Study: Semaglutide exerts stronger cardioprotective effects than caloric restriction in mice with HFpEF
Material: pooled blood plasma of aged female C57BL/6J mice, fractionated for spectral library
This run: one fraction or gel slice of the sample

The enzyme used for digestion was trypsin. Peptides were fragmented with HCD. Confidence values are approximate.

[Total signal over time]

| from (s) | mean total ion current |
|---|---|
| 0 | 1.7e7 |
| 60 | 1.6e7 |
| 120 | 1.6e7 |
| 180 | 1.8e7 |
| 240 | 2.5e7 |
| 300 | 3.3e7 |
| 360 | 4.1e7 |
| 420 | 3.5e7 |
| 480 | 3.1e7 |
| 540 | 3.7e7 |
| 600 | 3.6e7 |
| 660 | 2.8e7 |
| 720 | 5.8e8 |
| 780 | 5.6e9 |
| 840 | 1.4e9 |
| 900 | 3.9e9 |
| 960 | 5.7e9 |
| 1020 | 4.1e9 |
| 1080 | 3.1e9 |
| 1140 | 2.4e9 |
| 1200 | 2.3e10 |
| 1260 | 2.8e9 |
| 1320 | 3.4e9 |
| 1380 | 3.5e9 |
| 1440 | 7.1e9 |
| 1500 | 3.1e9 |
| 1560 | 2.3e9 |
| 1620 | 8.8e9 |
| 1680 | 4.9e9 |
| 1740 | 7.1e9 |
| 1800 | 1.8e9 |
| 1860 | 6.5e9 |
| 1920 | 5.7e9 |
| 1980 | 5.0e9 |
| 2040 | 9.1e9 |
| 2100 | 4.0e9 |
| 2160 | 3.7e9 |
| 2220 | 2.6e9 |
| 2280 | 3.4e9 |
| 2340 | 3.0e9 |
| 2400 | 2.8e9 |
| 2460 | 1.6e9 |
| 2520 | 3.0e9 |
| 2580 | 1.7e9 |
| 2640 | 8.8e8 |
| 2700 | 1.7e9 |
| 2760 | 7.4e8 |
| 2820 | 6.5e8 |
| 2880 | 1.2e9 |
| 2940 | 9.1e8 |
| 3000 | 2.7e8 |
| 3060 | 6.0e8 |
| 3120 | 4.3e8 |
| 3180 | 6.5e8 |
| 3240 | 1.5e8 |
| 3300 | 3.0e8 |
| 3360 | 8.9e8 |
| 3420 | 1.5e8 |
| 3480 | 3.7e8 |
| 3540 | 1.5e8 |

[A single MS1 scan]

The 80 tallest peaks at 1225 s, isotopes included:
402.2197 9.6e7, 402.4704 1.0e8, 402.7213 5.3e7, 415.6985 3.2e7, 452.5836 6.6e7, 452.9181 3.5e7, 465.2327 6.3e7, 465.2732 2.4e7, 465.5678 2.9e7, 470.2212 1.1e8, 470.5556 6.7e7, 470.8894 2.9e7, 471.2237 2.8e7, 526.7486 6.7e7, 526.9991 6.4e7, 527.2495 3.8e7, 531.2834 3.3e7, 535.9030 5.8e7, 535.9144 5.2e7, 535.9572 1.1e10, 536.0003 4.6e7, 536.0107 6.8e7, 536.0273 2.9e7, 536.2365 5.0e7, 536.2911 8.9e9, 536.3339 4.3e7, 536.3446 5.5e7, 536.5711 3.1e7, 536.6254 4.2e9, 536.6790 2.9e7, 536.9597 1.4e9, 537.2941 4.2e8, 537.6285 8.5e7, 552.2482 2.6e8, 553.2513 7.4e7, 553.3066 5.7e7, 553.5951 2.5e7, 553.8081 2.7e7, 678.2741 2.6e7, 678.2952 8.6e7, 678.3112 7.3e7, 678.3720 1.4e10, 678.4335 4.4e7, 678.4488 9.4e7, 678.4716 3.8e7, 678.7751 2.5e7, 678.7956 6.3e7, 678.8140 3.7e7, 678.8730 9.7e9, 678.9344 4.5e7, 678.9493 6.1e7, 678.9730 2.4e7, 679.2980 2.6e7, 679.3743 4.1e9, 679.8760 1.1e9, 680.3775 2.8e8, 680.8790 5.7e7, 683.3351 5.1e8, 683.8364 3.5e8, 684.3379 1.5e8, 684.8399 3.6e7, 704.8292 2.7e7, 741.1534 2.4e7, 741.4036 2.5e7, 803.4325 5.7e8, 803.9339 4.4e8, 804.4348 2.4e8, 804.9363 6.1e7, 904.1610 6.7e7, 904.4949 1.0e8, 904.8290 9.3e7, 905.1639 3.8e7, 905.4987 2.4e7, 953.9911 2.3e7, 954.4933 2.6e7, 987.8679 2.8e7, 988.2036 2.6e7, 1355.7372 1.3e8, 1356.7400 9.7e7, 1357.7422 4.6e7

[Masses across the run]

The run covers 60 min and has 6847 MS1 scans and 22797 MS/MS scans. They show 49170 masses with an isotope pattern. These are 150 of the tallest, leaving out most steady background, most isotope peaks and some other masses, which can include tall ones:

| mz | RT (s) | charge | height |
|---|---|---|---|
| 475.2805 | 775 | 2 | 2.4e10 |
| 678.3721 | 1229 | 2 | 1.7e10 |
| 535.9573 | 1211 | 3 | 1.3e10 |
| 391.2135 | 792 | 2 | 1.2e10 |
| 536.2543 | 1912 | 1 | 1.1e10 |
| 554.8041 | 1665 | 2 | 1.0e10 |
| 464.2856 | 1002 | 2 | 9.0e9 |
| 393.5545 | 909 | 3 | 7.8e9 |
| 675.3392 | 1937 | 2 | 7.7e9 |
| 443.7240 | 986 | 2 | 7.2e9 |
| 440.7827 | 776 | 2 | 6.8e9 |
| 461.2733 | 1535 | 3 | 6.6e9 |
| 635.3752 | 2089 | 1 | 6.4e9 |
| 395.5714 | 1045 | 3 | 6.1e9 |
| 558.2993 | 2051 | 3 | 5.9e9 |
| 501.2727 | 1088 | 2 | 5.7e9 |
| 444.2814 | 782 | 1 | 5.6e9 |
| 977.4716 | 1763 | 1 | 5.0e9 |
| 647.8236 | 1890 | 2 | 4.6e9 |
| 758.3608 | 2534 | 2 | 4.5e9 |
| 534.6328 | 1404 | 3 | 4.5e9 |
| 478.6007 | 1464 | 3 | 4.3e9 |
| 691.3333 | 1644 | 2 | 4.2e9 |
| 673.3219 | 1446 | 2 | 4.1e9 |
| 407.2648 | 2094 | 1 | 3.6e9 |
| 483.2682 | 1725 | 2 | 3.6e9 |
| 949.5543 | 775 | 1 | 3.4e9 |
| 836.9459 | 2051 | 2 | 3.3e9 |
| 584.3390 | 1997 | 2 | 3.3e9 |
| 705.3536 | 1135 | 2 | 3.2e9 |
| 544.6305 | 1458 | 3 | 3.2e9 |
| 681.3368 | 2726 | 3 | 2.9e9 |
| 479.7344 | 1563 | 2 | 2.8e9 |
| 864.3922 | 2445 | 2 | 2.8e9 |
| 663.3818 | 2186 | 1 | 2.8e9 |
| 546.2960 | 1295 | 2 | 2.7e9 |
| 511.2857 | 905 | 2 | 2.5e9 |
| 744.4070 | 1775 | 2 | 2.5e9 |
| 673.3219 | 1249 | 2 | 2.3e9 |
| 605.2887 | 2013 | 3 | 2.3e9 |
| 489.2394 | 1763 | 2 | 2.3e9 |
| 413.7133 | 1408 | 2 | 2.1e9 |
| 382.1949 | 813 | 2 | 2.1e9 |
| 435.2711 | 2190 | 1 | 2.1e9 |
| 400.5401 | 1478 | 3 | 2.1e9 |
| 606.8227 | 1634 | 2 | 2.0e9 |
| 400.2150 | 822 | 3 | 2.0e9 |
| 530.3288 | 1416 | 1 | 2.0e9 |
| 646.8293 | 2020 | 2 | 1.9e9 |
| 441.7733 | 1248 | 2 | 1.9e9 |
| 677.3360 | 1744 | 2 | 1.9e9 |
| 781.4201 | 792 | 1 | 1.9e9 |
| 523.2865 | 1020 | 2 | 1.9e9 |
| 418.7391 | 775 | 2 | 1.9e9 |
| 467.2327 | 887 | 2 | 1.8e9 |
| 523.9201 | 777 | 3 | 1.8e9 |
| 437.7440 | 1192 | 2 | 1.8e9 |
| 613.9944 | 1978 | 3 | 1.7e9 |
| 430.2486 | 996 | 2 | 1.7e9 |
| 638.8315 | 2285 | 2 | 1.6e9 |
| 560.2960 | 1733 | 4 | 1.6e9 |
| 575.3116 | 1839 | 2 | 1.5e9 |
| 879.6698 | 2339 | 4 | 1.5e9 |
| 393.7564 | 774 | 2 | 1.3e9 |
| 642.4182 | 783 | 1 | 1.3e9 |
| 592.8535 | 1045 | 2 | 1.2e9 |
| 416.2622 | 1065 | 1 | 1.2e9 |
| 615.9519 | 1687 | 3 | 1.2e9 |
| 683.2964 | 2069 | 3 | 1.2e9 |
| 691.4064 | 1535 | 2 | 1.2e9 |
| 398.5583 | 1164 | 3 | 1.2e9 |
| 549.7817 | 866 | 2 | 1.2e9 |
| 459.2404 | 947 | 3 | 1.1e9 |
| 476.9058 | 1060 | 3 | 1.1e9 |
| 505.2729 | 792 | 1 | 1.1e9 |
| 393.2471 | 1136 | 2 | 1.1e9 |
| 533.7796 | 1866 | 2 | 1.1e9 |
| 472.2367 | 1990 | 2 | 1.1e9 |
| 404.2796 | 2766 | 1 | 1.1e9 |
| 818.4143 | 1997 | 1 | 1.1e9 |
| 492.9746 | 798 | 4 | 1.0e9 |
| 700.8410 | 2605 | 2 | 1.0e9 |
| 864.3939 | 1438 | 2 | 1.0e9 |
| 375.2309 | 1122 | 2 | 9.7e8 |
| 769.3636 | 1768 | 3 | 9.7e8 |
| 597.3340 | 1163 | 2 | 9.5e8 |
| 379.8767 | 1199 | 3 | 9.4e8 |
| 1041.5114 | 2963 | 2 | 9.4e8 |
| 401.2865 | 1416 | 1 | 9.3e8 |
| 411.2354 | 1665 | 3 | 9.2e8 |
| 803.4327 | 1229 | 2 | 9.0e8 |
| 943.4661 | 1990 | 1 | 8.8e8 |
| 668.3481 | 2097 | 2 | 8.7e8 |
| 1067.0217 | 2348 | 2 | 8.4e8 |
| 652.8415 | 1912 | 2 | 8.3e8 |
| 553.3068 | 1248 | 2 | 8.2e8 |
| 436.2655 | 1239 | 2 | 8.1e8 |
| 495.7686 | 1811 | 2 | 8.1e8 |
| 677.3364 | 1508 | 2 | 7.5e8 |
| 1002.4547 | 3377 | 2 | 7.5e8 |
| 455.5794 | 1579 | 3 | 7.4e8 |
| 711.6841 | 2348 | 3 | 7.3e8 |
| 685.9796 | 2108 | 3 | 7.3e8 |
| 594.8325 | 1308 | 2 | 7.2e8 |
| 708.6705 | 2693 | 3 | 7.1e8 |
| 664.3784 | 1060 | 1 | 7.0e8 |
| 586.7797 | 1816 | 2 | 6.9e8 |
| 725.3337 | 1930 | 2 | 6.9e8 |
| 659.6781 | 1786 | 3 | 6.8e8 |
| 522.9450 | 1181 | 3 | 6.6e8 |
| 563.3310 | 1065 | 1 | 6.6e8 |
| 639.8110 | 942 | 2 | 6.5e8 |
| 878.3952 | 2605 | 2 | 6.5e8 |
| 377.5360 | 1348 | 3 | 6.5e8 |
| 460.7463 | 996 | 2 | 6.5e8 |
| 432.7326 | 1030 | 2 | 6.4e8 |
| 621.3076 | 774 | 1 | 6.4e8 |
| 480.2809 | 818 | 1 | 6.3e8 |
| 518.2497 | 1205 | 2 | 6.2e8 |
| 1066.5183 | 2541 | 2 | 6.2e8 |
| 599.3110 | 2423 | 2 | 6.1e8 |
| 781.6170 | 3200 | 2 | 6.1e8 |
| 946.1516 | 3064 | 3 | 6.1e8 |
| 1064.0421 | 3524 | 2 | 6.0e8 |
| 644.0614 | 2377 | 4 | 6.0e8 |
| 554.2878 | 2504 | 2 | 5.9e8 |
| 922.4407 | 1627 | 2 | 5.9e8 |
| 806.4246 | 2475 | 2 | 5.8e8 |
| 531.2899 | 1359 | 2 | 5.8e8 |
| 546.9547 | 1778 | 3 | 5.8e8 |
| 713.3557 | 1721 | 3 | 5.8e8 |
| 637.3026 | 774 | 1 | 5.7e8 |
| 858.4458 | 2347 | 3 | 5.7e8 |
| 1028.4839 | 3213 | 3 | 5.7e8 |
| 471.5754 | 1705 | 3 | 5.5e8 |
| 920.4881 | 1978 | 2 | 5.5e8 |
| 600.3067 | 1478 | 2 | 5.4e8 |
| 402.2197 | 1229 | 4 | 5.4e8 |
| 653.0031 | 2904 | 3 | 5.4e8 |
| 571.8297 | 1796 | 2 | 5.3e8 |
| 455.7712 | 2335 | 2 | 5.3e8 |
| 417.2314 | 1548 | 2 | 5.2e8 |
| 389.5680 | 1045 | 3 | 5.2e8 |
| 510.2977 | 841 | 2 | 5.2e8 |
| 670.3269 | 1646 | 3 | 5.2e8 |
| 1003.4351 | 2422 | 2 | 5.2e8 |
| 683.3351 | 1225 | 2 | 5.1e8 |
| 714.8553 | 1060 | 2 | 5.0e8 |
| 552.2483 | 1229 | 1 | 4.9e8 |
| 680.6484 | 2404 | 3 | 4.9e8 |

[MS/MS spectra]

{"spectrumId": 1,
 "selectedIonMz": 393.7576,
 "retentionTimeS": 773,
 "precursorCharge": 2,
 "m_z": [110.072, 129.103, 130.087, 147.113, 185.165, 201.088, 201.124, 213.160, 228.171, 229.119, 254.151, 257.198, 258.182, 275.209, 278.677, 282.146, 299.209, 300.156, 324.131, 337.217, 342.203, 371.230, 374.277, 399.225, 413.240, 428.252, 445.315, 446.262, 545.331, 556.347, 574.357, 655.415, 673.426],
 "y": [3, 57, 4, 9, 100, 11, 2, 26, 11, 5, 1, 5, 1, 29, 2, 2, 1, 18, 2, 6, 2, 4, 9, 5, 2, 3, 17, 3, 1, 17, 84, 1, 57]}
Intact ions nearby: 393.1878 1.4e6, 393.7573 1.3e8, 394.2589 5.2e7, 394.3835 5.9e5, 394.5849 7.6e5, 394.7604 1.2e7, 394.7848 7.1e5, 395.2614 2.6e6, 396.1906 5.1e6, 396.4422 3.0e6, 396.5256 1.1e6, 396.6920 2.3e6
Labelled peaks: 129.103: y1-H2O | 130.087: y1-NH3 | 147.113: y1 | 185.165: a2 | 201.088: internal EA | 201.124: internal VE-CO | 213.160: b2 | 228.171: internal VK | 229.119: internal VE | 257.198: y2-H2O | 258.182: y2-NH3 | 275.209: y2 | 278.677: y5-H2O^2+ | 282.146: internal VEA-H2O | 299.209: internal AVK | 300.156: internal VEA | 337.217: y6^2+ | 342.203: b3 | 374.277: y3 | 399.225: internal VEAV | 413.240: b4 | 428.252: internal EAVK | 445.315: y4 | 556.347: y5-H2O | 574.357: y5 | 655.415: y6-H2O | 673.426: y6
Suggested sequence: IVEAVKK
Assignment confidence: secure
Not ruled out: none

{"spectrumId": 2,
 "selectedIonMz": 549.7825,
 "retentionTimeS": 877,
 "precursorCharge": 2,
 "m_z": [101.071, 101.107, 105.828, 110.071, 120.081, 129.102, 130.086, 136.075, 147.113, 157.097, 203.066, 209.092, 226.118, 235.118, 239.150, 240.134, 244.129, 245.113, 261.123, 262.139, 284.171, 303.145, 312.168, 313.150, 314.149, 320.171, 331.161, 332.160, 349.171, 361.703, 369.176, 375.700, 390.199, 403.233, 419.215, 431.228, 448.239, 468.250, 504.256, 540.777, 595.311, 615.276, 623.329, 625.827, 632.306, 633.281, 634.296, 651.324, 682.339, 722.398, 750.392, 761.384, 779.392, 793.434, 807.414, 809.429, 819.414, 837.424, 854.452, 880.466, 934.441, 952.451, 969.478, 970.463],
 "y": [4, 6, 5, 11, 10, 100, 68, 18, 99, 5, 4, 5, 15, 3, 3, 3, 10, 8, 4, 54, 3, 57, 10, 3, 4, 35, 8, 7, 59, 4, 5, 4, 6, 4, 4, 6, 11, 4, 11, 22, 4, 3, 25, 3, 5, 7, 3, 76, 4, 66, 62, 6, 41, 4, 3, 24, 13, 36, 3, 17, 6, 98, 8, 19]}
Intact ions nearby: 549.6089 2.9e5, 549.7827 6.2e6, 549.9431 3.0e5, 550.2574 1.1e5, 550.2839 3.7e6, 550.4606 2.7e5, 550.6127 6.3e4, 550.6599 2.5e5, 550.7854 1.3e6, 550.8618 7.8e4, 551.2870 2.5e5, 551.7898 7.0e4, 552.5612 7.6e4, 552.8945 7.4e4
Labelled peaks: 101.107: imm. K | 120.081: imm. F | 129.102: y1-H2O | 130.086: y1-NH3 | 136.075: imm. Y | 147.113: y1 | 203.066: internal SD | 244.129: y2-H2O | 245.113: y2-NH3 | 262.139: y2 | 303.145: b2-NH3 | 314.149: internal PSF-H2O | 320.171: b2 | 331.161: y3-H2O | 332.160: internal PSF | 349.171: y3 | 375.700: b6^2+ | 390.199: y7^2+ | 419.215: b7^2+ | 431.228: internal PSFV | 448.239: y4 | 468.250: y8^2+ | 504.256: b4 | 540.777: precursor-H2O^2+ | 595.311: y5 | 623.329: a5 | 634.296: b5-NH3 | 651.324: b5 | 682.339: y6 | 722.398: a6 | 750.392: b6 | 761.384: y7-H2O | 779.392: y7 | 809.429: a7 | 819.414: b7-H2O | 837.424: b7 | 934.441: b8-H2O | 952.451: b8
Suggested sequence: YRPSFVSDK
Assignment confidence: secure
Not ruled out: none

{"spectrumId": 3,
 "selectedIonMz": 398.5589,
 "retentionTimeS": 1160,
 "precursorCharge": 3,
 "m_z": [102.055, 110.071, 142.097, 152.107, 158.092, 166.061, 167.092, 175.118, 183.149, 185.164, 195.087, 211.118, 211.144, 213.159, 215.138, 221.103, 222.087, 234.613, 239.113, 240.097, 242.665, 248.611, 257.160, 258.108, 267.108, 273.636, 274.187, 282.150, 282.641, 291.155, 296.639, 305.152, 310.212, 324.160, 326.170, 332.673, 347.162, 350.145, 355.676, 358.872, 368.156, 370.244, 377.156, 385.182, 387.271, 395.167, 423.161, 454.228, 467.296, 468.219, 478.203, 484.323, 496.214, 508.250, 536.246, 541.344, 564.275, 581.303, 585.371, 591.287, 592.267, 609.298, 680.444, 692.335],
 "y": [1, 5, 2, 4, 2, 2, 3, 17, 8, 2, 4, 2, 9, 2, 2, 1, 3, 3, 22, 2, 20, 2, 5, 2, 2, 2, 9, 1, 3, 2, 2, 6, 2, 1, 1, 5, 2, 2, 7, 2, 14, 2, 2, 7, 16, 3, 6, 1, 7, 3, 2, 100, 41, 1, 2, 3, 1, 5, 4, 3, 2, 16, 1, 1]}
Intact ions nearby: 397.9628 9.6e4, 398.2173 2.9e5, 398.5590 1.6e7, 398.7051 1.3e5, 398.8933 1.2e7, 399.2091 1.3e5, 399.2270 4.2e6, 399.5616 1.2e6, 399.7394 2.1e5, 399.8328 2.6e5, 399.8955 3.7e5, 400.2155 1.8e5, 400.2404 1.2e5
Labelled peaks: 102.055: imm. E | 110.071: imm. H | 158.092: y1-NH3 | 175.118: y1 | 183.149: internal PL-CO | 185.164: internal LV-CO | 211.118: a2 | 211.144: internal PL | 213.159: internal LV | 215.138: internal LT | 221.103: b2-H2O | 239.113: b2 | 240.097: b4-NH3^2+ | 242.665: y4^2+ | 248.611: b4^2+ | 257.160: y2-NH3 | 258.108: internal EQ | 267.108: internal HE | 274.187: y2 | 296.639: b5-NH3^2+ | 305.152: b5^2+ | 310.212: internal PLV | 347.162: b6-NH3^2+ | 350.145: b3-H2O | 355.676: b6^2+ | 368.156: b3 | 370.244: y3-NH3 | 377.156: internal HEQ-H2O | 387.271: y3 | 395.167: internal HEQ | 467.296: y4-NH3 | 468.219: a4 | 478.203: b4-H2O | 484.323: y4 | 496.214: b4 | 508.250: internal HEQL | 581.303: a5 | 585.371: y5 | 591.287: b5-H2O | 592.267: b5-NH3 | 609.298: b5 | 680.444: y6-H2O | 692.335: b6-H2O
Suggested sequence: THEQLTPLVR
Assignment confidence: secure
Not ruled out: none

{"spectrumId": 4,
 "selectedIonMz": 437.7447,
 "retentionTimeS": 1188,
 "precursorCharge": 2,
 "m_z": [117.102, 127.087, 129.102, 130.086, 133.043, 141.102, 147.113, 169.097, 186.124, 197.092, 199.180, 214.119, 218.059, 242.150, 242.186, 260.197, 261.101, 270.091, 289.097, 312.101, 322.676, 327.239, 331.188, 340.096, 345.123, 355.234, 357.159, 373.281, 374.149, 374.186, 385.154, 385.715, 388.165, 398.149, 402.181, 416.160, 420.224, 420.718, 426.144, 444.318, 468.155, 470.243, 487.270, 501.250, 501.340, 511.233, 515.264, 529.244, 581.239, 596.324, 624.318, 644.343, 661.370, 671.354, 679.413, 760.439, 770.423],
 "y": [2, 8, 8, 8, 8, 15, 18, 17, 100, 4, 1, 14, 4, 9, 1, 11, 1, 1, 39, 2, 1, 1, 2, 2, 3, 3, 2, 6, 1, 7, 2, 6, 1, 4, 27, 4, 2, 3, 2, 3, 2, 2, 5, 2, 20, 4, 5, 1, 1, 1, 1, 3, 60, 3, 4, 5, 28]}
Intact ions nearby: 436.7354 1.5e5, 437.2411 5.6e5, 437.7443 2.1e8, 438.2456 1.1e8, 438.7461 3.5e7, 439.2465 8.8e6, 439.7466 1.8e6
Labelled peaks: 129.102: y1-H2O | 130.086: y1-NH3 | 133.043: imm. C(cam) | 147.113: y1 | 186.124: a2 | 197.092: b2-NH3 | 214.119: b2 | 218.059: internal C(+57.02)G | 242.150: internal GAL | 242.186: y2-H2O | 260.197: y2 | 289.097: internal C(+57.02)GA | 322.676: y6-NH3^2+ | 331.188: y6^2+ | 355.234: internal GALI | 373.281: y3 | 374.149: b3 | 388.165: internal VC(+57.02)GA | 402.181: internal C(+57.02)GAL | 444.318: y4 | 501.340: y5 | 644.343: y6-NH3 | 661.370: y6 | 760.439: y7
Suggested sequence: NVC(+57.02)GALIK
Assignment confidence: secure
Not ruled out: none

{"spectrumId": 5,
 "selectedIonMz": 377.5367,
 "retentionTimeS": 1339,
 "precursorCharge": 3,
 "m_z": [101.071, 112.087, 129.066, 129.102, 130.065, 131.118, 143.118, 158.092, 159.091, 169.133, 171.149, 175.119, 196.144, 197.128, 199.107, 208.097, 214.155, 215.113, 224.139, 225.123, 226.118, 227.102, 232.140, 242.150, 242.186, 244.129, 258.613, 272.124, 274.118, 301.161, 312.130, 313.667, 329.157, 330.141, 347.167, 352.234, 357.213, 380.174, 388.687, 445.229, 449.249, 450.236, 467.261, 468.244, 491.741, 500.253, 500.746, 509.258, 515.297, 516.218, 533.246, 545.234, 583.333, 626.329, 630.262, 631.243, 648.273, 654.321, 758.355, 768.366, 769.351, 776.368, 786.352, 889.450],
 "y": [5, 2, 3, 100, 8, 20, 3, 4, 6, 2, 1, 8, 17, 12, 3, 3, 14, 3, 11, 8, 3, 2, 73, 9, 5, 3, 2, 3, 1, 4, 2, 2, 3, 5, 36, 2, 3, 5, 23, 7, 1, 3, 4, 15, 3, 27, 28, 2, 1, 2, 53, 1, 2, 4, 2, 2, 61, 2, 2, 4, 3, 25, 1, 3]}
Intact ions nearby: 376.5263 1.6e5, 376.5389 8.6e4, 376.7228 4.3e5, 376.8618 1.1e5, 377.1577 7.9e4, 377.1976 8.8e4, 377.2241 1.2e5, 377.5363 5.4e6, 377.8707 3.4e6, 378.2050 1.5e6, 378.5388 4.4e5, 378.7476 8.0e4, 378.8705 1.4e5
Labelled peaks: 101.071: imm. Q | 112.087: imm. R-NH3 | 158.092: y1-NH3 | 159.091: imm. W | 175.119: y1 | 214.155: a2 | 215.113: y2-NH3 | 224.139: b2-H2O | 225.123: b2-NH3 | 232.140: y2 | 242.150: b2 | 242.186: internal LK | 244.129: internal KD | 258.613: y4-NH3^2+ | 329.157: y3-H2O | 330.141: y3-NH3 | 347.167: y3 | 357.213: internal LKD | 380.174: y6-NH3^2+ | 388.687: y6^2+ | 445.229: y7^2+ | 450.236: b7^2+ | 500.253: y8-H2O^2+ | 500.746: y8-NH3^2+ | 509.258: y8^2+ | 516.218: y4-NH3 | 533.246: y4 | 545.234: internal KDWN(+0.98) | 630.262: y5-H2O | 631.243: y5-NH3 | 648.273: y5 | 758.355: y6-H2O | 776.368: y6 | 889.450: y7
Suggested sequence: IQLKDWN(+0.98)GR
Assignment confidence: secure
Not ruled out: none

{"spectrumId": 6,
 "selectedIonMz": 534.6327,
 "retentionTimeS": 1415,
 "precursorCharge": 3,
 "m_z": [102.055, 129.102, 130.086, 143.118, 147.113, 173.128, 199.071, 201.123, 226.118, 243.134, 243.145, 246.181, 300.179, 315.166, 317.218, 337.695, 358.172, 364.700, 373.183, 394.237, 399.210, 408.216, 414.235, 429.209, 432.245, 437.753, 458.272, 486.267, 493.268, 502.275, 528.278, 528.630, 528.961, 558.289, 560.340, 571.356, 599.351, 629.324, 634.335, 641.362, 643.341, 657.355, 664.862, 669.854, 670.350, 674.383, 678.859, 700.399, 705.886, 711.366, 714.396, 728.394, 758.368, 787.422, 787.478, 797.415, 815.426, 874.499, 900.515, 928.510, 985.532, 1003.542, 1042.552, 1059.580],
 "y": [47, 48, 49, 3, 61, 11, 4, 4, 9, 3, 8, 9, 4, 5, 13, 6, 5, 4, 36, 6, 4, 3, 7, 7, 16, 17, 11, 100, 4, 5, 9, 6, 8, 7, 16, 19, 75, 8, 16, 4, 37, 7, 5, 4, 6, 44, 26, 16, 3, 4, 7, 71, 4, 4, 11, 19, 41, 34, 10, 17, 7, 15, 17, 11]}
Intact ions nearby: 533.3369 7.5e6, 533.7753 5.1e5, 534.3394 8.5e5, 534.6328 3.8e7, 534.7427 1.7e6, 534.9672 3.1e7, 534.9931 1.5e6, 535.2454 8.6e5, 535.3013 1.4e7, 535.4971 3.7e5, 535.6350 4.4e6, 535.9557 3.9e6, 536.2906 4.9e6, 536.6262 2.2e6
Labelled peaks: 102.055: imm. E | 129.102: y1-H2O | 130.086: y1-NH3 | 147.113: y1 | 173.128: internal SL-CO | 201.123: internal SL | 243.134: internal EL | 243.145: internal NK | 246.181: y2 | 300.179: b5^2+ | 315.166: internal SLN | 317.218: y3 | 337.695: y6^2+ | 358.172: internal NKD | 364.700: b6^2+ | 373.183: b3 | 394.237: y7^2+ | 399.210: b7-H2O^2+ | 408.216: b7^2+ | 414.235: y4-H2O | 429.209: internal NKDA | 432.245: y4 | 437.753: y8^2+ | 458.272: a4 | 486.267: b4 | 493.268: y9-H2O^2+ | 502.275: y9^2+ | 528.630: precursor-H2O^3+ | 528.961: precursor-NH3^3+ | 560.340: y5 | 571.356: a5 | 599.351: b5 | 634.335: b11-H2O^2+ | 643.341: b11^2+ | 657.355: y6-NH3 | 669.854: b12-H2O^2+ | 670.350: b12-NH3^2+ | 674.383: y6 | 678.859: b12^2+ | 700.399: a6 | 711.366: b6-NH3 | 714.396: y13-H2O^2+ | 728.394: b6 | 797.415: b7-H2O | 815.426: b7 | 874.499: y8 | 900.515: a8 | 928.510: b8 | 985.532: y9-H2O | 1003.542: y9 | 1042.552: b9
Suggested sequence: RSELLESLNKDAVK
Assignment confidence: secure
Not ruled out: none

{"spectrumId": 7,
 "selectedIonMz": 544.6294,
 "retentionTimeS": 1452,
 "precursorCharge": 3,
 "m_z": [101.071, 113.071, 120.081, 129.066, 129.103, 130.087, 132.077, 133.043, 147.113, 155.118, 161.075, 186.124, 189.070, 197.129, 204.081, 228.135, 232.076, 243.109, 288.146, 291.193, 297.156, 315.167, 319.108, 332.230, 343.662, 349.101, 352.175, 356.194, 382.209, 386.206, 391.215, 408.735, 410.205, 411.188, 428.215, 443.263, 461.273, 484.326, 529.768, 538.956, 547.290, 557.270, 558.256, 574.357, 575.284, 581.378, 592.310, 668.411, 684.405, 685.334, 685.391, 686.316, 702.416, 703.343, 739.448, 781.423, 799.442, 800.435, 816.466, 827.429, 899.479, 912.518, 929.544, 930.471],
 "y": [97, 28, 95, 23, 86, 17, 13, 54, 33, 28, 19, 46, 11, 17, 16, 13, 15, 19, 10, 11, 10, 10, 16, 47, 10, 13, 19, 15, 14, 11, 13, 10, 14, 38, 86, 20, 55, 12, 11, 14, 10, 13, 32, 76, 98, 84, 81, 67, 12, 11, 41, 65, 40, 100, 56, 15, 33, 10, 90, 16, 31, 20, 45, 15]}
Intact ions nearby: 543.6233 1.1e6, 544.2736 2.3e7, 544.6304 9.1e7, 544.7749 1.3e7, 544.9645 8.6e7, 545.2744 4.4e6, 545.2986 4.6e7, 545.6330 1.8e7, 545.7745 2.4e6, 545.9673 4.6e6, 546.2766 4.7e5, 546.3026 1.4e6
Labelled peaks: 101.071: imm. Q | 120.081: imm. F | 129.103: y1-H2O | 130.087: y1-NH3 | 147.113: y1 | 155.118: b1 | 186.124: internal GK | 228.135: internal LN | 243.109: internal NQ | 288.146: b5^2+ | 297.156: internal EGK-H2O | 315.167: internal EGK | 332.230: y3 | 343.662: b6-NH3^2+ | 352.175: b6^2+ | 356.194: internal QLN | 408.735: y7^2+ | 410.205: b4-H2O | 411.188: b4-NH3 | 428.215: b4 | 443.263: y4-H2O | 461.273: y4 | 529.768: b9^2+ | 538.956: precursor-NH3^3+ | 547.290: a5 | 557.270: b5-H2O | 558.256: b5-NH3 | 574.357: y5 | 575.284: b5 | 684.405: y6-H2O | 685.334: b6-H2O | 685.391: y6-NH3 | 686.316: b6-NH3 | 702.416: y6 | 703.343: b6 | 816.466: y7 | 912.518: y8-NH3 | 929.544: y8 | 930.471: b8
Suggested sequence: (+26.02)-KGTDFQLNQLEGKK
Assignment confidence: probable
Not ruled out: none

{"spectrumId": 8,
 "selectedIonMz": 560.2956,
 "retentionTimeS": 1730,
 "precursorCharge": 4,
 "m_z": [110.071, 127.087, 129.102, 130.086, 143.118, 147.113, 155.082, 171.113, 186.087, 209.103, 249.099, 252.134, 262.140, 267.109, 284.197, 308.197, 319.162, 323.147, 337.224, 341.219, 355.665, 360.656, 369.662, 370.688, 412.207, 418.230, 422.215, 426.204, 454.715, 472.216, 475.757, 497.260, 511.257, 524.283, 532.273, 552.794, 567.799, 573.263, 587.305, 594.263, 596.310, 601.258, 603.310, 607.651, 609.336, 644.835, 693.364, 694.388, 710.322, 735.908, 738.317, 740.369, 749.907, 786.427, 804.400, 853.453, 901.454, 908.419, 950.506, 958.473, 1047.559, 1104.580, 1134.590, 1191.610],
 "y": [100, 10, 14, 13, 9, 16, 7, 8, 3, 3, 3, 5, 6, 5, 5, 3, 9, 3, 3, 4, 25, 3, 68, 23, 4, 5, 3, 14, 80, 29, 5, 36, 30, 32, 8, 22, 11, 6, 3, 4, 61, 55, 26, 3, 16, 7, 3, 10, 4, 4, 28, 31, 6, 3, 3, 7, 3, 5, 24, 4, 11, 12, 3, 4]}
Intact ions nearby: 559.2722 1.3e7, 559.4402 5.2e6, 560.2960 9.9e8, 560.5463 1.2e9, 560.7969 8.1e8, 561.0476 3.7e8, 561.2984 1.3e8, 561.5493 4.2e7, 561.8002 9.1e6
Labelled peaks: 110.071: imm. H | 127.087: internal GP-CO | 129.102: y1-H2O | 130.086: y1-NH3 | 143.118: internal LG-CO | 147.113: y1 | 155.082: internal GP | 171.113: internal LG | 186.087: internal AN | 209.103: internal HA | 249.099: internal EH-H2O | 252.134: internal GPP | 262.140: y2 | 267.109: internal EH | 284.197: internal LGI | 308.197: internal PPI | 319.162: y3 | 323.147: internal HAN | 341.219: internal GILG | 360.656: b6-H2O^2+ | 369.662: b6^2+ | 370.688: y7^2+ | 418.230: y4 | 422.215: internal HANV | 426.204: b7^2+ | 454.715: b8^2+ | 472.216: b4 | 475.757: y9^2+ | 511.257: b9^2+ | 524.283: y10^2+ | 532.273: y5 | 552.794: y11^2+ | 567.799: b10^2+ | 573.263: a5 | 587.305: b11-H2O^2+ | 596.310: b11^2+ | 601.258: b5 | 603.310: y6 | 607.651: b17^3+ | 609.336: y12^2+ | 644.835: b12^2+ | 693.364: b13^2+ | 694.388: y14^2+ | 710.322: a6 | 738.317: b6 | 740.369: y7 | 749.907: b14^2+ | 853.453: y8 | 908.419: b8 | 950.506: y9 | 1047.559: y10 | 1104.580: y11 | 1134.590: b10 | 1191.610: b11
Suggested sequence: RAEDEHLGILGPPIHANVGDK
Assignment confidence: secure
Not ruled out: none

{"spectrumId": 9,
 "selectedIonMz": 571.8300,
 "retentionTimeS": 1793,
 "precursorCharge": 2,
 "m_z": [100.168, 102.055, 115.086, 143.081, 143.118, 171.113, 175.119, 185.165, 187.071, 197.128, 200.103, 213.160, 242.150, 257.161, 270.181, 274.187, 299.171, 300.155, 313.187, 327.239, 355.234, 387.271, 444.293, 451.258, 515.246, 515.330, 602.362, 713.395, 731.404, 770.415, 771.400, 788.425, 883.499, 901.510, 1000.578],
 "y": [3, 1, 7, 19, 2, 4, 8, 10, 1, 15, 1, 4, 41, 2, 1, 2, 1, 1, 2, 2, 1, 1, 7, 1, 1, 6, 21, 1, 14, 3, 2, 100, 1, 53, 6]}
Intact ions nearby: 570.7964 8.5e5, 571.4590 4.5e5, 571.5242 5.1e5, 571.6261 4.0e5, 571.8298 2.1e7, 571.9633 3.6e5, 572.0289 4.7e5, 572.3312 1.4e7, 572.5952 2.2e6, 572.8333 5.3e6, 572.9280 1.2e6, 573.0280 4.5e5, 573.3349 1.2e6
Labelled peaks: 102.055: imm. E | 115.086: a2 | 143.081: b2 | 143.118: internal AV-CO | 171.113: internal AV | 175.119: y1 | 185.165: internal VL-CO | 187.071: internal GE | 213.160: internal VL | 242.150: b3 | 257.161: y2-NH3 | 270.181: internal VLG | 274.187: y2 | 300.155: internal LGE | 327.239: a4 | 355.234: b4 | 387.271: y3 | 444.293: y4 | 451.258: y9^2+ | 515.330: y5 | 602.362: y6 | 713.395: y7-H2O | 731.404: y7 | 770.415: y8-H2O | 771.400: y8-NH3 | 788.425: y8 | 883.499: y9-H2O | 901.510: y9 | 1000.578: y10
Suggested sequence: AAVLGESAGLVR
Assignment confidence: secure
Not ruled out: none

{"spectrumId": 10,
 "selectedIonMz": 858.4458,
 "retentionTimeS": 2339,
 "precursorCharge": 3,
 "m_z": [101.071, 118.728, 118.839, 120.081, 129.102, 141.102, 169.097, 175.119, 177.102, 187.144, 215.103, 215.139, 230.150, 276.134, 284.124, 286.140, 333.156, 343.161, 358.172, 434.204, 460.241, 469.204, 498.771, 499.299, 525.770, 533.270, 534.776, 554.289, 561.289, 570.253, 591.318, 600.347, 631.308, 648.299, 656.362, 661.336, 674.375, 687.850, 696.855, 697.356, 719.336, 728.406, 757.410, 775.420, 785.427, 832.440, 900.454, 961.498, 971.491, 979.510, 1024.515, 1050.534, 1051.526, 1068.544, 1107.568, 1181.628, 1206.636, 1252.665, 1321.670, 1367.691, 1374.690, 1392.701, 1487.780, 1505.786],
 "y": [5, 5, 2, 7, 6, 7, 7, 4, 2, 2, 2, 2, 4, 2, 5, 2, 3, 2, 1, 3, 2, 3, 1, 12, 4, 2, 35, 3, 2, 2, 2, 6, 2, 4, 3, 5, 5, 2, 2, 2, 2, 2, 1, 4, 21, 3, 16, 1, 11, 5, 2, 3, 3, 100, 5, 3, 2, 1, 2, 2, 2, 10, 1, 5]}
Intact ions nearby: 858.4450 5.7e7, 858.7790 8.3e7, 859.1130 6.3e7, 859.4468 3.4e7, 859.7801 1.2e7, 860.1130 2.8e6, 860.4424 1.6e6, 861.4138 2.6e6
Labelled peaks: 101.071: imm. Q | 120.081: imm. F | 141.102: internal PA-CO | 169.097: internal PA | 175.119: y1 | 187.144: internal TI-CO | 215.103: internal VD | 215.139: internal TI | 230.150: b2 | 276.134: internal FQ | 284.124: internal PAN(+0.98) | 286.140: internal VDA | 333.156: internal GFQ | 343.161: internal QVD | 434.204: internal TGFQ | 460.241: b4 | 469.204: internal PAN(+0.98)GQ | 499.299: y4 | 525.770: y10-H2O^2+ | 534.776: y10^2+ | 554.289: b10^2+ | 561.289: b5 | 570.253: internal PAN(+0.98)GQT | 591.318: y11^2+ | 600.347: y5 | 656.362: b6-H2O | 661.336: b12^2+ | 674.375: b6 | 687.850: b13-H2O^2+ | 696.855: b13^2+ | 697.356: b13^2+ isotope | 728.406: y6 | 757.410: b7-H2O | 775.420: b7 | 785.427: y7 | 832.440: b8 | 900.454: y8 | 961.498: b9-H2O | 971.491: y9 | 979.510: b9 | 1050.534: y10-H2O | 1051.526: y10-NH3 | 1068.544: y10 | 1107.568: b10 | 1181.628: y11 | 1206.636: b11 | 1252.665: y12 | 1321.670: b12 | 1367.691: y13 | 1374.690: b13-H2O | 1392.701: b13 | 1487.780: b14-H2O | 1505.786: b14
Suggested sequence: TKTETITGFQVDAIPAN(+0.98)GQTPVQR
Assignment confidence: secure
Not ruled out: none

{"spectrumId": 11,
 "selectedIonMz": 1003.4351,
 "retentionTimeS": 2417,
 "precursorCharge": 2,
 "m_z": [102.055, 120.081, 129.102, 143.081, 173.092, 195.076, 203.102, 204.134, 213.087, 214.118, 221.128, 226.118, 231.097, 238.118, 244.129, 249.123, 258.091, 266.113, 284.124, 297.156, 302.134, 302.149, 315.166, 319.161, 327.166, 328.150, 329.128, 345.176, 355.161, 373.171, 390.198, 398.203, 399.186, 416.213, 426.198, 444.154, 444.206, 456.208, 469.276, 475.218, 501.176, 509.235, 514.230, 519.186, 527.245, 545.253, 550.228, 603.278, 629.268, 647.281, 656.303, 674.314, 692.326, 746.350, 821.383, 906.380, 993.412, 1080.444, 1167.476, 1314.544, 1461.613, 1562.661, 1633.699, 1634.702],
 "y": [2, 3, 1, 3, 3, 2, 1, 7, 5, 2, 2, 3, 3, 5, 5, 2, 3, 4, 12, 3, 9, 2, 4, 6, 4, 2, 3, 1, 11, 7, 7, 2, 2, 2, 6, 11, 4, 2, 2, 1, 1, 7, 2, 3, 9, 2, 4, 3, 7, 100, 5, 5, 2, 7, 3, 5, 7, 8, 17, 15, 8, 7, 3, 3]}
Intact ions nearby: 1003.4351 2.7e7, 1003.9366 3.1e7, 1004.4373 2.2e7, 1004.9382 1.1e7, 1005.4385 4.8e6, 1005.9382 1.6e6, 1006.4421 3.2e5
Labelled peaks: 102.055: a1 | 120.081: imm. F | 129.102: y1-H2O | 143.081: internal AA | 173.092: internal TA | 203.102: a2 | 204.134: y2 | 213.087: b2-H2O | 214.118: internal AAA | 221.128: internal TF-CO | 226.118: internal TAA-H2O | 231.097: b2 | 244.129: internal TAA | 249.123: internal TF | 258.091: internal PC(+57.02) | 284.124: b3-H2O | 302.134: b3 | 315.166: internal TAAA | 319.161: y3 | 329.128: internal PC(+57.02)A | 345.176: a4 | 355.161: b4-H2O | 373.171: b4 | 390.198: y4 | 416.213: a5 | 426.198: b5-H2O | 444.154: internal PC(+57.02)AD | 444.206: b5 | 501.176: internal PC(+57.02)ADG | 527.245: b6-H2O | 545.253: b6 | 550.228: y5 | 629.268: y6-H2O | 647.281: y6 | 674.314: b7-H2O | 692.326: b7 | 746.350: y7 | 821.383: b8-H2O | 906.380: y8 | 993.412: y9 | 1080.444: y10 | 1167.476: y11 | 1314.544: y12 | 1461.613: y13 | 1562.661: y14 | 1633.699: y15 | 1634.702: y15 isotope
Suggested sequence: ETAAATFFSSSC(+57.02)VPC(+57.02)ADGK
Assignment confidence: secure
Not ruled out: none

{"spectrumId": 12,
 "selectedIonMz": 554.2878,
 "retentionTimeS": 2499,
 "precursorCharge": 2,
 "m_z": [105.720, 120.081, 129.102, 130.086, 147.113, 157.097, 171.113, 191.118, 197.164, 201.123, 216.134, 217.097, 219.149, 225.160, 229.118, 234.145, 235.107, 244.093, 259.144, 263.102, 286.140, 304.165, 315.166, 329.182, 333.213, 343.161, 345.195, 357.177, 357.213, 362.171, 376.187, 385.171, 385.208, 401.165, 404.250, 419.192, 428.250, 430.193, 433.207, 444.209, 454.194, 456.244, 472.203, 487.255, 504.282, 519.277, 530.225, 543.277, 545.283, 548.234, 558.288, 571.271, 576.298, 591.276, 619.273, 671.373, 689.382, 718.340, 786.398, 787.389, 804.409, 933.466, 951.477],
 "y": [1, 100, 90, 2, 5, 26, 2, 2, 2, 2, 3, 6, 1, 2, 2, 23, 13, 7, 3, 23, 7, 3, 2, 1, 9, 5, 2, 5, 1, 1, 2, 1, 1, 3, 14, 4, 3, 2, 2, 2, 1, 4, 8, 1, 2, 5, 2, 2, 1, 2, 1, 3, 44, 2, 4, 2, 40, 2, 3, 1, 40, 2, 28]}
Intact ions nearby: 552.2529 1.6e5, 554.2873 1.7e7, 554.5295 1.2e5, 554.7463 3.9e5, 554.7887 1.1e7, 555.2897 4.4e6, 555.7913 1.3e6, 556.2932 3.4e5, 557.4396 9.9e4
Labelled peaks: 120.081: imm. F | 129.102: a2 | 130.086: y1-NH3 | 147.113: y1 | 157.097: b2 | 171.113: internal LG | 201.123: internal DL-CO | 216.134: y2-H2O | 229.118: internal DL | 234.145: y2 | 235.107: internal FD-CO | 244.093: internal GDA | 263.102: internal FD | 286.140: internal DLG | 304.165: b3 | 333.213: y3 | 343.161: internal GDAV | 345.195: y7^2+ | 357.177: internal LGDA | 362.171: internal VFD | 376.187: internal FDL | 401.165: internal DLGD | 404.250: y4 | 419.192: b4 | 433.207: internal FDLG | 519.277: y5 | 545.283: precursor-H2O^2+ | 558.288: y6-H2O | 576.298: y6 | 671.373: y7-H2O | 689.382: y7 | 786.398: y8-H2O | 787.389: y8-NH3 | 804.409: y8 | 933.466: y9-H2O | 951.477: y9
Suggested sequence: GVFDLGDAVSK
Assignment confidence: secure
Not ruled out: none

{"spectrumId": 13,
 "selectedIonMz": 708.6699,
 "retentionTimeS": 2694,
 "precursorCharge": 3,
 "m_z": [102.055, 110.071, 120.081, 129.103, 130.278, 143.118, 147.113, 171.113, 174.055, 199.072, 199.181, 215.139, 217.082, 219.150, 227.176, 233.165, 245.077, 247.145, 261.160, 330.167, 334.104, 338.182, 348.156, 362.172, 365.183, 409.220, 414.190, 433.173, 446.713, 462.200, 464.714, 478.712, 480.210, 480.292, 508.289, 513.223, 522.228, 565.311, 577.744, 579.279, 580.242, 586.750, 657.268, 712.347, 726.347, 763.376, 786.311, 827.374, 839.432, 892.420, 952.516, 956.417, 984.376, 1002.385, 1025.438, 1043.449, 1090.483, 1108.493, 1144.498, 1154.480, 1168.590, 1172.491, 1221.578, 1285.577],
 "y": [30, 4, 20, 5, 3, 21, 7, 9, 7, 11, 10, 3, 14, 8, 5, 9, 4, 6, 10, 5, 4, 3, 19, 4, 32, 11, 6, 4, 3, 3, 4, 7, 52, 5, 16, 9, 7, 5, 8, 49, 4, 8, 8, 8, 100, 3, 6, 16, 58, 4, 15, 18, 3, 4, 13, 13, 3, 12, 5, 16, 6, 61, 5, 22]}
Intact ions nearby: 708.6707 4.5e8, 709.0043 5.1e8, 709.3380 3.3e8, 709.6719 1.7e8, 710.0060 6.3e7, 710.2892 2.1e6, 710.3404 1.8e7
Labelled peaks: 102.055: imm. E | 110.071: imm. H | 120.081: imm. F | 129.103: y1-H2O | 143.118: a2 | 147.113: y1 | 171.113: b2 | 199.072: internal ES-H2O | 199.181: internal II-CO | 217.082: internal ES | 219.150: internal FV-CO | 227.176: internal II | 233.165: internal IF-CO | 245.077: internal DE | 247.145: internal FV | 261.160: internal IF | 330.167: internal SEI | 334.104: internal DW(+31.99) | 338.182: internal VTH | 348.156: y2-NH3 | 362.172: internal FVD | 365.183: y2 | 409.220: b4 | 414.190: b8^2+ | 433.173: internal VDW(+31.99) | 462.200: y3-H2O | 478.712: b9^2+ | 480.210: y3 | 480.292: a5 | 508.289: b5 | 513.223: b10-H2O^2+ | 522.228: b10^2+ | 565.311: b6 | 577.744: b11-H2O^2+ | 579.279: y4 | 580.242: internal FVDW(+31.99) | 586.750: b11^2+ | 712.347: b7 | 726.347: y5 | 763.376: b8-CH4SO | 827.374: b8 | 839.432: y6 | 892.420: b9-CH4SO | 952.516: y7 | 956.417: b9 | 1025.438: b10-H2O | 1043.449: b10 | 1108.493: b11-CH4SO | 1144.498: a11 | 1154.480: b11-H2O | 1168.590: y9 | 1172.491: b11 | 1221.578: b12-CH4SO | 1285.577: b12
Suggested sequence: AVTHVGM(+15.99)DESEIIFVDW(+31.99)K
Assignment confidence: probable
Not ruled out: none

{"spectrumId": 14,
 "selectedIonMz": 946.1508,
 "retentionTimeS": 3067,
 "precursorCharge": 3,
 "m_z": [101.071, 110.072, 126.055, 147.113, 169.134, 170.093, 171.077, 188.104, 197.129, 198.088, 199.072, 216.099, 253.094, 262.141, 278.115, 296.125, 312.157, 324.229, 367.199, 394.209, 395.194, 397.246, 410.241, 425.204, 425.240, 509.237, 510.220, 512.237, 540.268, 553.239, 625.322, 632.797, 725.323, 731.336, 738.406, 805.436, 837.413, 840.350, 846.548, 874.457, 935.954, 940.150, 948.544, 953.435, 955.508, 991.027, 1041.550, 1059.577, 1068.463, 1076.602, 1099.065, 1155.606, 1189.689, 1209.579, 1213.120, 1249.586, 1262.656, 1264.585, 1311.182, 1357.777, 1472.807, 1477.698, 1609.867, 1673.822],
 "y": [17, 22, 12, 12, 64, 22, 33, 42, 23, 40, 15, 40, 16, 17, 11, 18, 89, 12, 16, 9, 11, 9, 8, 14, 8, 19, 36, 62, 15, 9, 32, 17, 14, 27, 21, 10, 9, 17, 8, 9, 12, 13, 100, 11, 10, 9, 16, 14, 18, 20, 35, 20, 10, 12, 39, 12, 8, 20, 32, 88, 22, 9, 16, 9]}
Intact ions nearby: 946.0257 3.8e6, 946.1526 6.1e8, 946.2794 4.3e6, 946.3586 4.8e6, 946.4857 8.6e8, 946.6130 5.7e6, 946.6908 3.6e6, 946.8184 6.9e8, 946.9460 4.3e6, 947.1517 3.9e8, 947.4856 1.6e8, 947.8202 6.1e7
Labelled peaks: 101.071: a1 | 110.072: imm. H | 147.113: y1 | 169.134: internal PV-CO | 188.104: a2 | 197.129: internal PV | 198.088: b2-H2O | 199.072: b2-NH3 | 216.099: b2 | 253.094: internal HD | 262.141: y2 | 296.125: b3-NH3 | 312.157: internal PVD | 324.229: internal PLL | 394.209: b4-H2O | 395.194: b4-NH3 | 410.241: internal PALQ | 425.204: y3 | 425.240: internal PVDI | 509.237: b5-H2O | 510.220: b5-NH3 | 512.237: y4 | 540.268: internal PVDID | 625.322: y5 | 731.336: b14-H2O^2+ | 738.406: y6 | 805.436: y14^2+ | 874.457: y24^3+ | 935.954: b18-H2O^2+ | 940.150: precursor-H2O^3+ | 948.544: y8 | 955.508: y17^2+ | 991.027: y18^2+ | 1041.550: y19^2+ | 1059.577: y9-NH3 | 1076.602: y9 | 1099.065: y20^2+ | 1155.606: y21^2+ | 1189.689: y10 | 1209.579: b12-H2O | 1213.120: y22^2+ | 1262.656: y23^2+ | 1311.182: y24^2+ | 1357.777: y12 | 1472.807: y13 | 1609.867: y14
Suggested sequence: QSPVDIDTATAQHDPALQPLLISYDK
Assignment confidence: secure
Not ruled out: none

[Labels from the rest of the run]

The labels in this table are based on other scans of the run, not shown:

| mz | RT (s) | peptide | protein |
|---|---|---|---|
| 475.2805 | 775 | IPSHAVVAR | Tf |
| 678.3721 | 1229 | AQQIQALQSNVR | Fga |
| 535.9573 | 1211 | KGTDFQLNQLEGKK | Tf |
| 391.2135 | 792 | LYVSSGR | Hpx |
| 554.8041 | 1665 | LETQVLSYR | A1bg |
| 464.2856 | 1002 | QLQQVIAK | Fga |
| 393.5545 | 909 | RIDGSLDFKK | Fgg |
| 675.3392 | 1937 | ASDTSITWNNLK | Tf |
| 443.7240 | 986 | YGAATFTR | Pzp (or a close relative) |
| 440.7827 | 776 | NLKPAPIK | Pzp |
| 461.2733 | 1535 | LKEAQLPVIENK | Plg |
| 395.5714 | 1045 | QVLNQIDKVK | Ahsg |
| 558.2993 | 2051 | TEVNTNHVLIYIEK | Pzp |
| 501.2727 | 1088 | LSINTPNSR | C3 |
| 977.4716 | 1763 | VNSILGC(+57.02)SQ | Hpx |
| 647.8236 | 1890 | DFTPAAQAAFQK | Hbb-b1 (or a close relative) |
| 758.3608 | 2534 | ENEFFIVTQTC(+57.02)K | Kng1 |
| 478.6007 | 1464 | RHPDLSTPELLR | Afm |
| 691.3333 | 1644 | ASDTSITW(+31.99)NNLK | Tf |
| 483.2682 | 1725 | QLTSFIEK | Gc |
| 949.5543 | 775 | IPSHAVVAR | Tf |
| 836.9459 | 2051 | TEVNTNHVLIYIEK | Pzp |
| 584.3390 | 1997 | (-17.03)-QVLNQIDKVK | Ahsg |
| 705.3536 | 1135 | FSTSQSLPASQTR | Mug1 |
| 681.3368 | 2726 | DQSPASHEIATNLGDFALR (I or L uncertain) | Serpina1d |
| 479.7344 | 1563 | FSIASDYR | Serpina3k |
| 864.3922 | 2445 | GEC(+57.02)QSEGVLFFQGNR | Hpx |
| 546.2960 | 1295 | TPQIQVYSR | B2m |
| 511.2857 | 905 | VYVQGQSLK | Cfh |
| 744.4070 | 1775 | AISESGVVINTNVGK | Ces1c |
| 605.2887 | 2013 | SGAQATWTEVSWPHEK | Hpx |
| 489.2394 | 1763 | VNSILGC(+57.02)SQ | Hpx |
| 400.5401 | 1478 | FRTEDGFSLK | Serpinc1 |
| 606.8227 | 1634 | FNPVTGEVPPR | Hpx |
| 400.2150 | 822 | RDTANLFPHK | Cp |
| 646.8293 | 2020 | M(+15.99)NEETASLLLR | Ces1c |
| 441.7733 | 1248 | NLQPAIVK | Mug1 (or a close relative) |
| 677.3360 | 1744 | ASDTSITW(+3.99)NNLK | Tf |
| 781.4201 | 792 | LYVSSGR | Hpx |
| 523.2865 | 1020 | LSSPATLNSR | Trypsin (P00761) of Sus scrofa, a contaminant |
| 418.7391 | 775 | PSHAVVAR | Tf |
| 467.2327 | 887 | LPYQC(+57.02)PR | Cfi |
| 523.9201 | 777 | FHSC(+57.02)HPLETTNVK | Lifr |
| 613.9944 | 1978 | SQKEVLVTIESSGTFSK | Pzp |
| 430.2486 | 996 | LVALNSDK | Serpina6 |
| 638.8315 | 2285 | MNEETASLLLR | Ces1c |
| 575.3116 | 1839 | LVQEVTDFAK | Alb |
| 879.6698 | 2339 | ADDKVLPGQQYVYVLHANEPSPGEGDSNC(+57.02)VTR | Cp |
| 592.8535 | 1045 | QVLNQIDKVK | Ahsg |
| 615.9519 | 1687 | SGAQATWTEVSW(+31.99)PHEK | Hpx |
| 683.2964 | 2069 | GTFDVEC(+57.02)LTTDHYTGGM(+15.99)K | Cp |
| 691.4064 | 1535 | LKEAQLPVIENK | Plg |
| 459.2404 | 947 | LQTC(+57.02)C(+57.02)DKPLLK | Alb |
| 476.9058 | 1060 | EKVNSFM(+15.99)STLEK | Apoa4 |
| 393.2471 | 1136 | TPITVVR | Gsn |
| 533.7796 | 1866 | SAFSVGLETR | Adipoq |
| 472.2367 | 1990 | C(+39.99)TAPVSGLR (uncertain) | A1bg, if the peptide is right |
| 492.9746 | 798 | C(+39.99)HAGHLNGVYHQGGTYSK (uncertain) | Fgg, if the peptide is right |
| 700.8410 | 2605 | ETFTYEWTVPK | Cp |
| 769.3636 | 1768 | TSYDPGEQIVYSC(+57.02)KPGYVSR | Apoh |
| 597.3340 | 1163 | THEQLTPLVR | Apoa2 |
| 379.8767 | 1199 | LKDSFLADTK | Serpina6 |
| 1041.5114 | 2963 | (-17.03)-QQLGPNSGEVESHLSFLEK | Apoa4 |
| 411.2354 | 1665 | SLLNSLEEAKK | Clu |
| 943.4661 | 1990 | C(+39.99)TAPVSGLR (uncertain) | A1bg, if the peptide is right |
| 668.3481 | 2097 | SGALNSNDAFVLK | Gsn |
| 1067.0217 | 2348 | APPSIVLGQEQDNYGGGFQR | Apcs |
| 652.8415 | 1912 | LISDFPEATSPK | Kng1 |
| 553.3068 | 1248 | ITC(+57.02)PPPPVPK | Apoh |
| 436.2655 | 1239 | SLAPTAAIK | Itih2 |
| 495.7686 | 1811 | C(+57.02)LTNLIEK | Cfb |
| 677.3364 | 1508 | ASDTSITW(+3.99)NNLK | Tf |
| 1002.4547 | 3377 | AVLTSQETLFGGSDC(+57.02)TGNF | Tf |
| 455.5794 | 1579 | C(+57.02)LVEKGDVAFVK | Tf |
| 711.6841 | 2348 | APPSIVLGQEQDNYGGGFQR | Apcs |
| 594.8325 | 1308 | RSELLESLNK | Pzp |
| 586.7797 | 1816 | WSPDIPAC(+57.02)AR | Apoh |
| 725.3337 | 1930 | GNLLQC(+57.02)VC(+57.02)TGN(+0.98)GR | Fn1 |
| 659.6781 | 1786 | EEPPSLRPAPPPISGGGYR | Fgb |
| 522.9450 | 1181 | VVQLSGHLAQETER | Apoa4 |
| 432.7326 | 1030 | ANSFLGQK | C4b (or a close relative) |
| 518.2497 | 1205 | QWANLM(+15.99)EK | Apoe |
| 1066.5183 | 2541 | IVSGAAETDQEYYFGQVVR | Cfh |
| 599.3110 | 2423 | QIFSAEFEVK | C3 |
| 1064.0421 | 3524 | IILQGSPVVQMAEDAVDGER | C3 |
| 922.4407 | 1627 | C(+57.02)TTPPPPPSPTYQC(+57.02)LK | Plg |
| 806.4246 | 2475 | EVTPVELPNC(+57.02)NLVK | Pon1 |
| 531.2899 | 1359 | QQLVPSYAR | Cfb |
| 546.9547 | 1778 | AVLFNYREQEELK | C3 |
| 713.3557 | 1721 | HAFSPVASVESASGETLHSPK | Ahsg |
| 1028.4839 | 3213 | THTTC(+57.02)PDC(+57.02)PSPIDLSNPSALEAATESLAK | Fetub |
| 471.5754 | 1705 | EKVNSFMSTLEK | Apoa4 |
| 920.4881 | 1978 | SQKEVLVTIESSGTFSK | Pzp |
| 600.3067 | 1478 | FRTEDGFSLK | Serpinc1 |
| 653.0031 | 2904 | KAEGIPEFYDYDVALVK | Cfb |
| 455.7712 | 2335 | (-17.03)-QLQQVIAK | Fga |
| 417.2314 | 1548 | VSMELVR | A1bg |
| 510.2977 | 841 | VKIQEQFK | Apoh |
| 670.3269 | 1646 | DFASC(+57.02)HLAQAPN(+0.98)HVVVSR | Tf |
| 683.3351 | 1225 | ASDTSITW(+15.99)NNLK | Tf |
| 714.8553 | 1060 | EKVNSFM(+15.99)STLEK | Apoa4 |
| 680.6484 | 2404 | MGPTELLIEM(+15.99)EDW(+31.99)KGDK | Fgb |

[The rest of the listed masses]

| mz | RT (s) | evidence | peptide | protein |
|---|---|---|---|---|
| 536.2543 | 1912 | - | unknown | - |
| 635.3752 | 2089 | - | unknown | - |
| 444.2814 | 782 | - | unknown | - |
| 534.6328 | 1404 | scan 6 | RSELLESLNKDAVK | Pzp |
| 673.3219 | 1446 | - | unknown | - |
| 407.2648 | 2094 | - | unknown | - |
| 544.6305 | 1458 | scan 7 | (+26.02)-KGTDFQLNQLEGKK | Tf |
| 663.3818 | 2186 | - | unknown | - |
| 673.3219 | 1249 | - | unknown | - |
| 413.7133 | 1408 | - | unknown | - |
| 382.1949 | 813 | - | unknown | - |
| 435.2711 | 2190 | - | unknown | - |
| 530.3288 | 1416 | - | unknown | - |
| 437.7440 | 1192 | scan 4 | NVC(+57.02)GALIK | Afm |
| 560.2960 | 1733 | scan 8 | RAEDEHLGILGPPIHANVGDK | Cp |
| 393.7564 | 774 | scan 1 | IVEAVKK | Serpina1d (or a close relative) |
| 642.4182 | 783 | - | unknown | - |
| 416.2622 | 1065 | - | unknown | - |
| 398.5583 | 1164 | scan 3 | THEQLTPLVR | Apoa2 |
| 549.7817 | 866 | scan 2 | YRPSFVSDK | Ces1c |
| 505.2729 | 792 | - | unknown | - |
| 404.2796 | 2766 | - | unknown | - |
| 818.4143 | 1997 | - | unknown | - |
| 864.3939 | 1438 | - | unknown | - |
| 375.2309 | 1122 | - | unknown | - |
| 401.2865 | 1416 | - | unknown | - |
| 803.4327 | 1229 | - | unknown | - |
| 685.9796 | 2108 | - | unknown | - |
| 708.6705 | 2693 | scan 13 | AVTHVGM(+15.99)DESEIIFVDW(+31.99)K | Orm1 (or a close relative) |
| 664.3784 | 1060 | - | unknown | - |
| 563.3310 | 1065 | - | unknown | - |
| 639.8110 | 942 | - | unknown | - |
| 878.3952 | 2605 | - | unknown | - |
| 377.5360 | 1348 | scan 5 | IQLKDWN(+0.98)GR | Fgg |
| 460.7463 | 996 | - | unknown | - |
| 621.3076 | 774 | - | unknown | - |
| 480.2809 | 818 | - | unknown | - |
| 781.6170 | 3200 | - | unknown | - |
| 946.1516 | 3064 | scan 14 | QSPVDIDTATAQHDPALQPLLISYDK | Ca2 |
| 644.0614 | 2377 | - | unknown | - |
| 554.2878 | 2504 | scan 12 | GVFDLGDAVSK | C4b |
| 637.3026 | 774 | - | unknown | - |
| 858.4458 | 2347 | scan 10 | TKTETITGFQVDAIPAN(+0.98)GQTPVQR | Fn1 |
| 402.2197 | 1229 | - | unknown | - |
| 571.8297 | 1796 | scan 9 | AAVLGESAGLVR | Itih1 |
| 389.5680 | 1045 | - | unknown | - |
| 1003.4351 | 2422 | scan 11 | ETAAATFFSSSC(+57.02)VPC(+57.02)ADGK | Inhca |
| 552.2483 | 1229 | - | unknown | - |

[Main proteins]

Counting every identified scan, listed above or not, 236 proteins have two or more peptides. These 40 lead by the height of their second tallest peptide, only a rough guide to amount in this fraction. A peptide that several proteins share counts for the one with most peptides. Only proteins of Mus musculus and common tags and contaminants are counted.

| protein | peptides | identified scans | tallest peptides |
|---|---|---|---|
| Serotransferrin (Tf, Q921I1) | 98 | 681 | 2.4e10 1.3e10 7.7e9 |
| Fibrinogen alpha chain (Fga, E9PV24) | 29 | 138 | 1.7e10 9.0e9 1.8e8 |
| Pregnancy zone protein (Pzp, Q61838) | 66 | 412 | 7.2e9 6.8e9 5.9e9 |
| Hemopexin (Hpx, Q91X72) | 28 | 347 | 1.2e10 2.8e9 2.3e9 |
| Carboxylesterase 1C (Ces1c, P23953) | 22 | 101 | 2.5e9 1.9e9 1.2e9 |
| Murinoglobulin-1 (Mug1, P28665) | 16 | 66 | 3.2e9 1.9e9 1.3e8 |
| Afamin (Afm, O89020) | 11 | 61 | 4.3e9 1.8e9 2.7e8 |
| Ceruloplasmin (Cp, Q61147) | 50 | 224 | 2.0e9 1.6e9 1.5e9 |
| Alpha-1-antitrypsin 1-4 (Serpina1d, Q00897) | 25 | 117 | 2.9e9 1.3e9 3.2e8 |
| Alpha-1B-glycoprotein (A1bg, Q19LI2) | 20 | 107 | 1.0e10 1.1e9 5.2e8 |
| Albumin (Alb, P07724) | 15 | 44 | 1.5e9 1.1e9 3.8e8 |
| Fibrinogen gamma chain (Fgg, Q8VCM7) | 23 | 108 | 7.8e9 1.0e9 6.5e8 |
| Apolipoprotein A-IV (Apoa4, P06728) | 32 | 158 | 1.1e9 9.4e8 6.6e8 |
| Corticosteroid-binding globulin (Serpina6, Q06770) | 10 | 33 | 1.7e9 9.4e8 1.7e8 |
| Gelsolin (Gsn, P13020) | 6 | 24 | 1.1e9 8.7e8 2.9e7 |
| Kininogen-1 (Kng1, O08677) | 27 | 228 | 4.5e9 8.3e8 4.5e8 |
| Beta-2-glycoprotein 1 (Apoh, Q01339) | 11 | 44 | 9.7e8 8.2e8 6.9e8 |
| Complement factor H (Cfh, P06909) | 55 | 195 | 2.5e9 6.2e8 3.7e8 |
| Apolipoprotein E (Apoe, P08226) | 10 | 78 | 6.4e9 6.2e8 8.8e7 |
| Complement C3 (C3, P01027) | 48 | 211 | 5.7e9 6.1e8 6.0e8 |
| Plasminogen (Plg, P20918) | 38 | 102 | 6.6e9 5.9e8 9.4e7 |
| Complement C4-B (C4b, P01029) | 15 | 72 | 6.4e8 5.9e8 1.7e8 |
| Alpha-2-HS-glycoprotein (Ahsg, P29699) | 17 | 135 | 6.1e9 5.8e8 1.3e8 |
| Complement factor B (Cfb, P04186) | 22 | 108 | 8.1e8 5.8e8 5.4e8 |
| Fibronectin (Fn1, P11276) | 33 | 134 | 6.9e8 5.7e8 4.5e8 |
| Fibrinogen beta chain (Fgb, Q8K0E8) | 48 | 512 | 6.8e8 4.9e8 2.9e8 |
| Inter-alpha-trypsin inhibitor heavy chain H2 (Itih2, Q61703) | 11 | 40 | 8.1e8 4.1e8 1.8e8 |
| Inhibitor of carbonic anhydrase (Inhca, Q9DBD0) | 17 | 91 | 5.2e8 3.5e8 2.8e8 |
| Vitamin D-binding protein (Gc, P21614) | 27 | 112 | 3.6e9 3.1e8 6.8e7 |
| Hemoglobin subunit beta-1 (Hbb-b1, P02088) | 33 | 107 | 4.6e9 3.0e8 1.5e8 |
| Serum amyloid P-component (Apcs, P12246) | 4 | 23 | 8.4e8 2.9e8 1.1e7 |
| Antithrombin-III (Serpinc1, P32261) | 14 | 54 | 2.1e9 2.7e8 1.9e8 |
| B2 12-1 anti-human butyrylcholinesterase (BChE) light chain variable region (A0A0M4KPD8) | 2 | 51 | 4.3e8 2.6e8 |
| Leukemia inhibitory factor receptor (Lifr, P42703) | 8 | 79 | 1.8e9 2.3e8 2.9e7 |
| Clusterin (Clu, Q06890) | 9 | 25 | 9.2e8 2.1e8 5.7e7 |
| Inter-alpha-trypsin inhibitor heavy chain H1 (Itih1, Q61702) | 9 | 12 | 5.3e8 1.7e8 3.0e7 |
| Apolipoprotein A-I (Apoa1, Q00623) | 33 | 88 | 2.1e8 1.6e8 1.6e8 |
| Hemoglobin subunit alpha (Hba, P01942) | 12 | 32 | 2.3e8 1.6e8 1.5e8 |
| Plasma kallikrein (Klkb1, P26262) | 9 | 20 | 3.9e8 1.6e8 3.4e7 |
| Serine (or cysteine) peptidase inhibitor, clade A, member 3K (Serpina3k, A0A0R4J0I1) | 22 | 177 | 2.8e9 1.2e8 1.1e8 |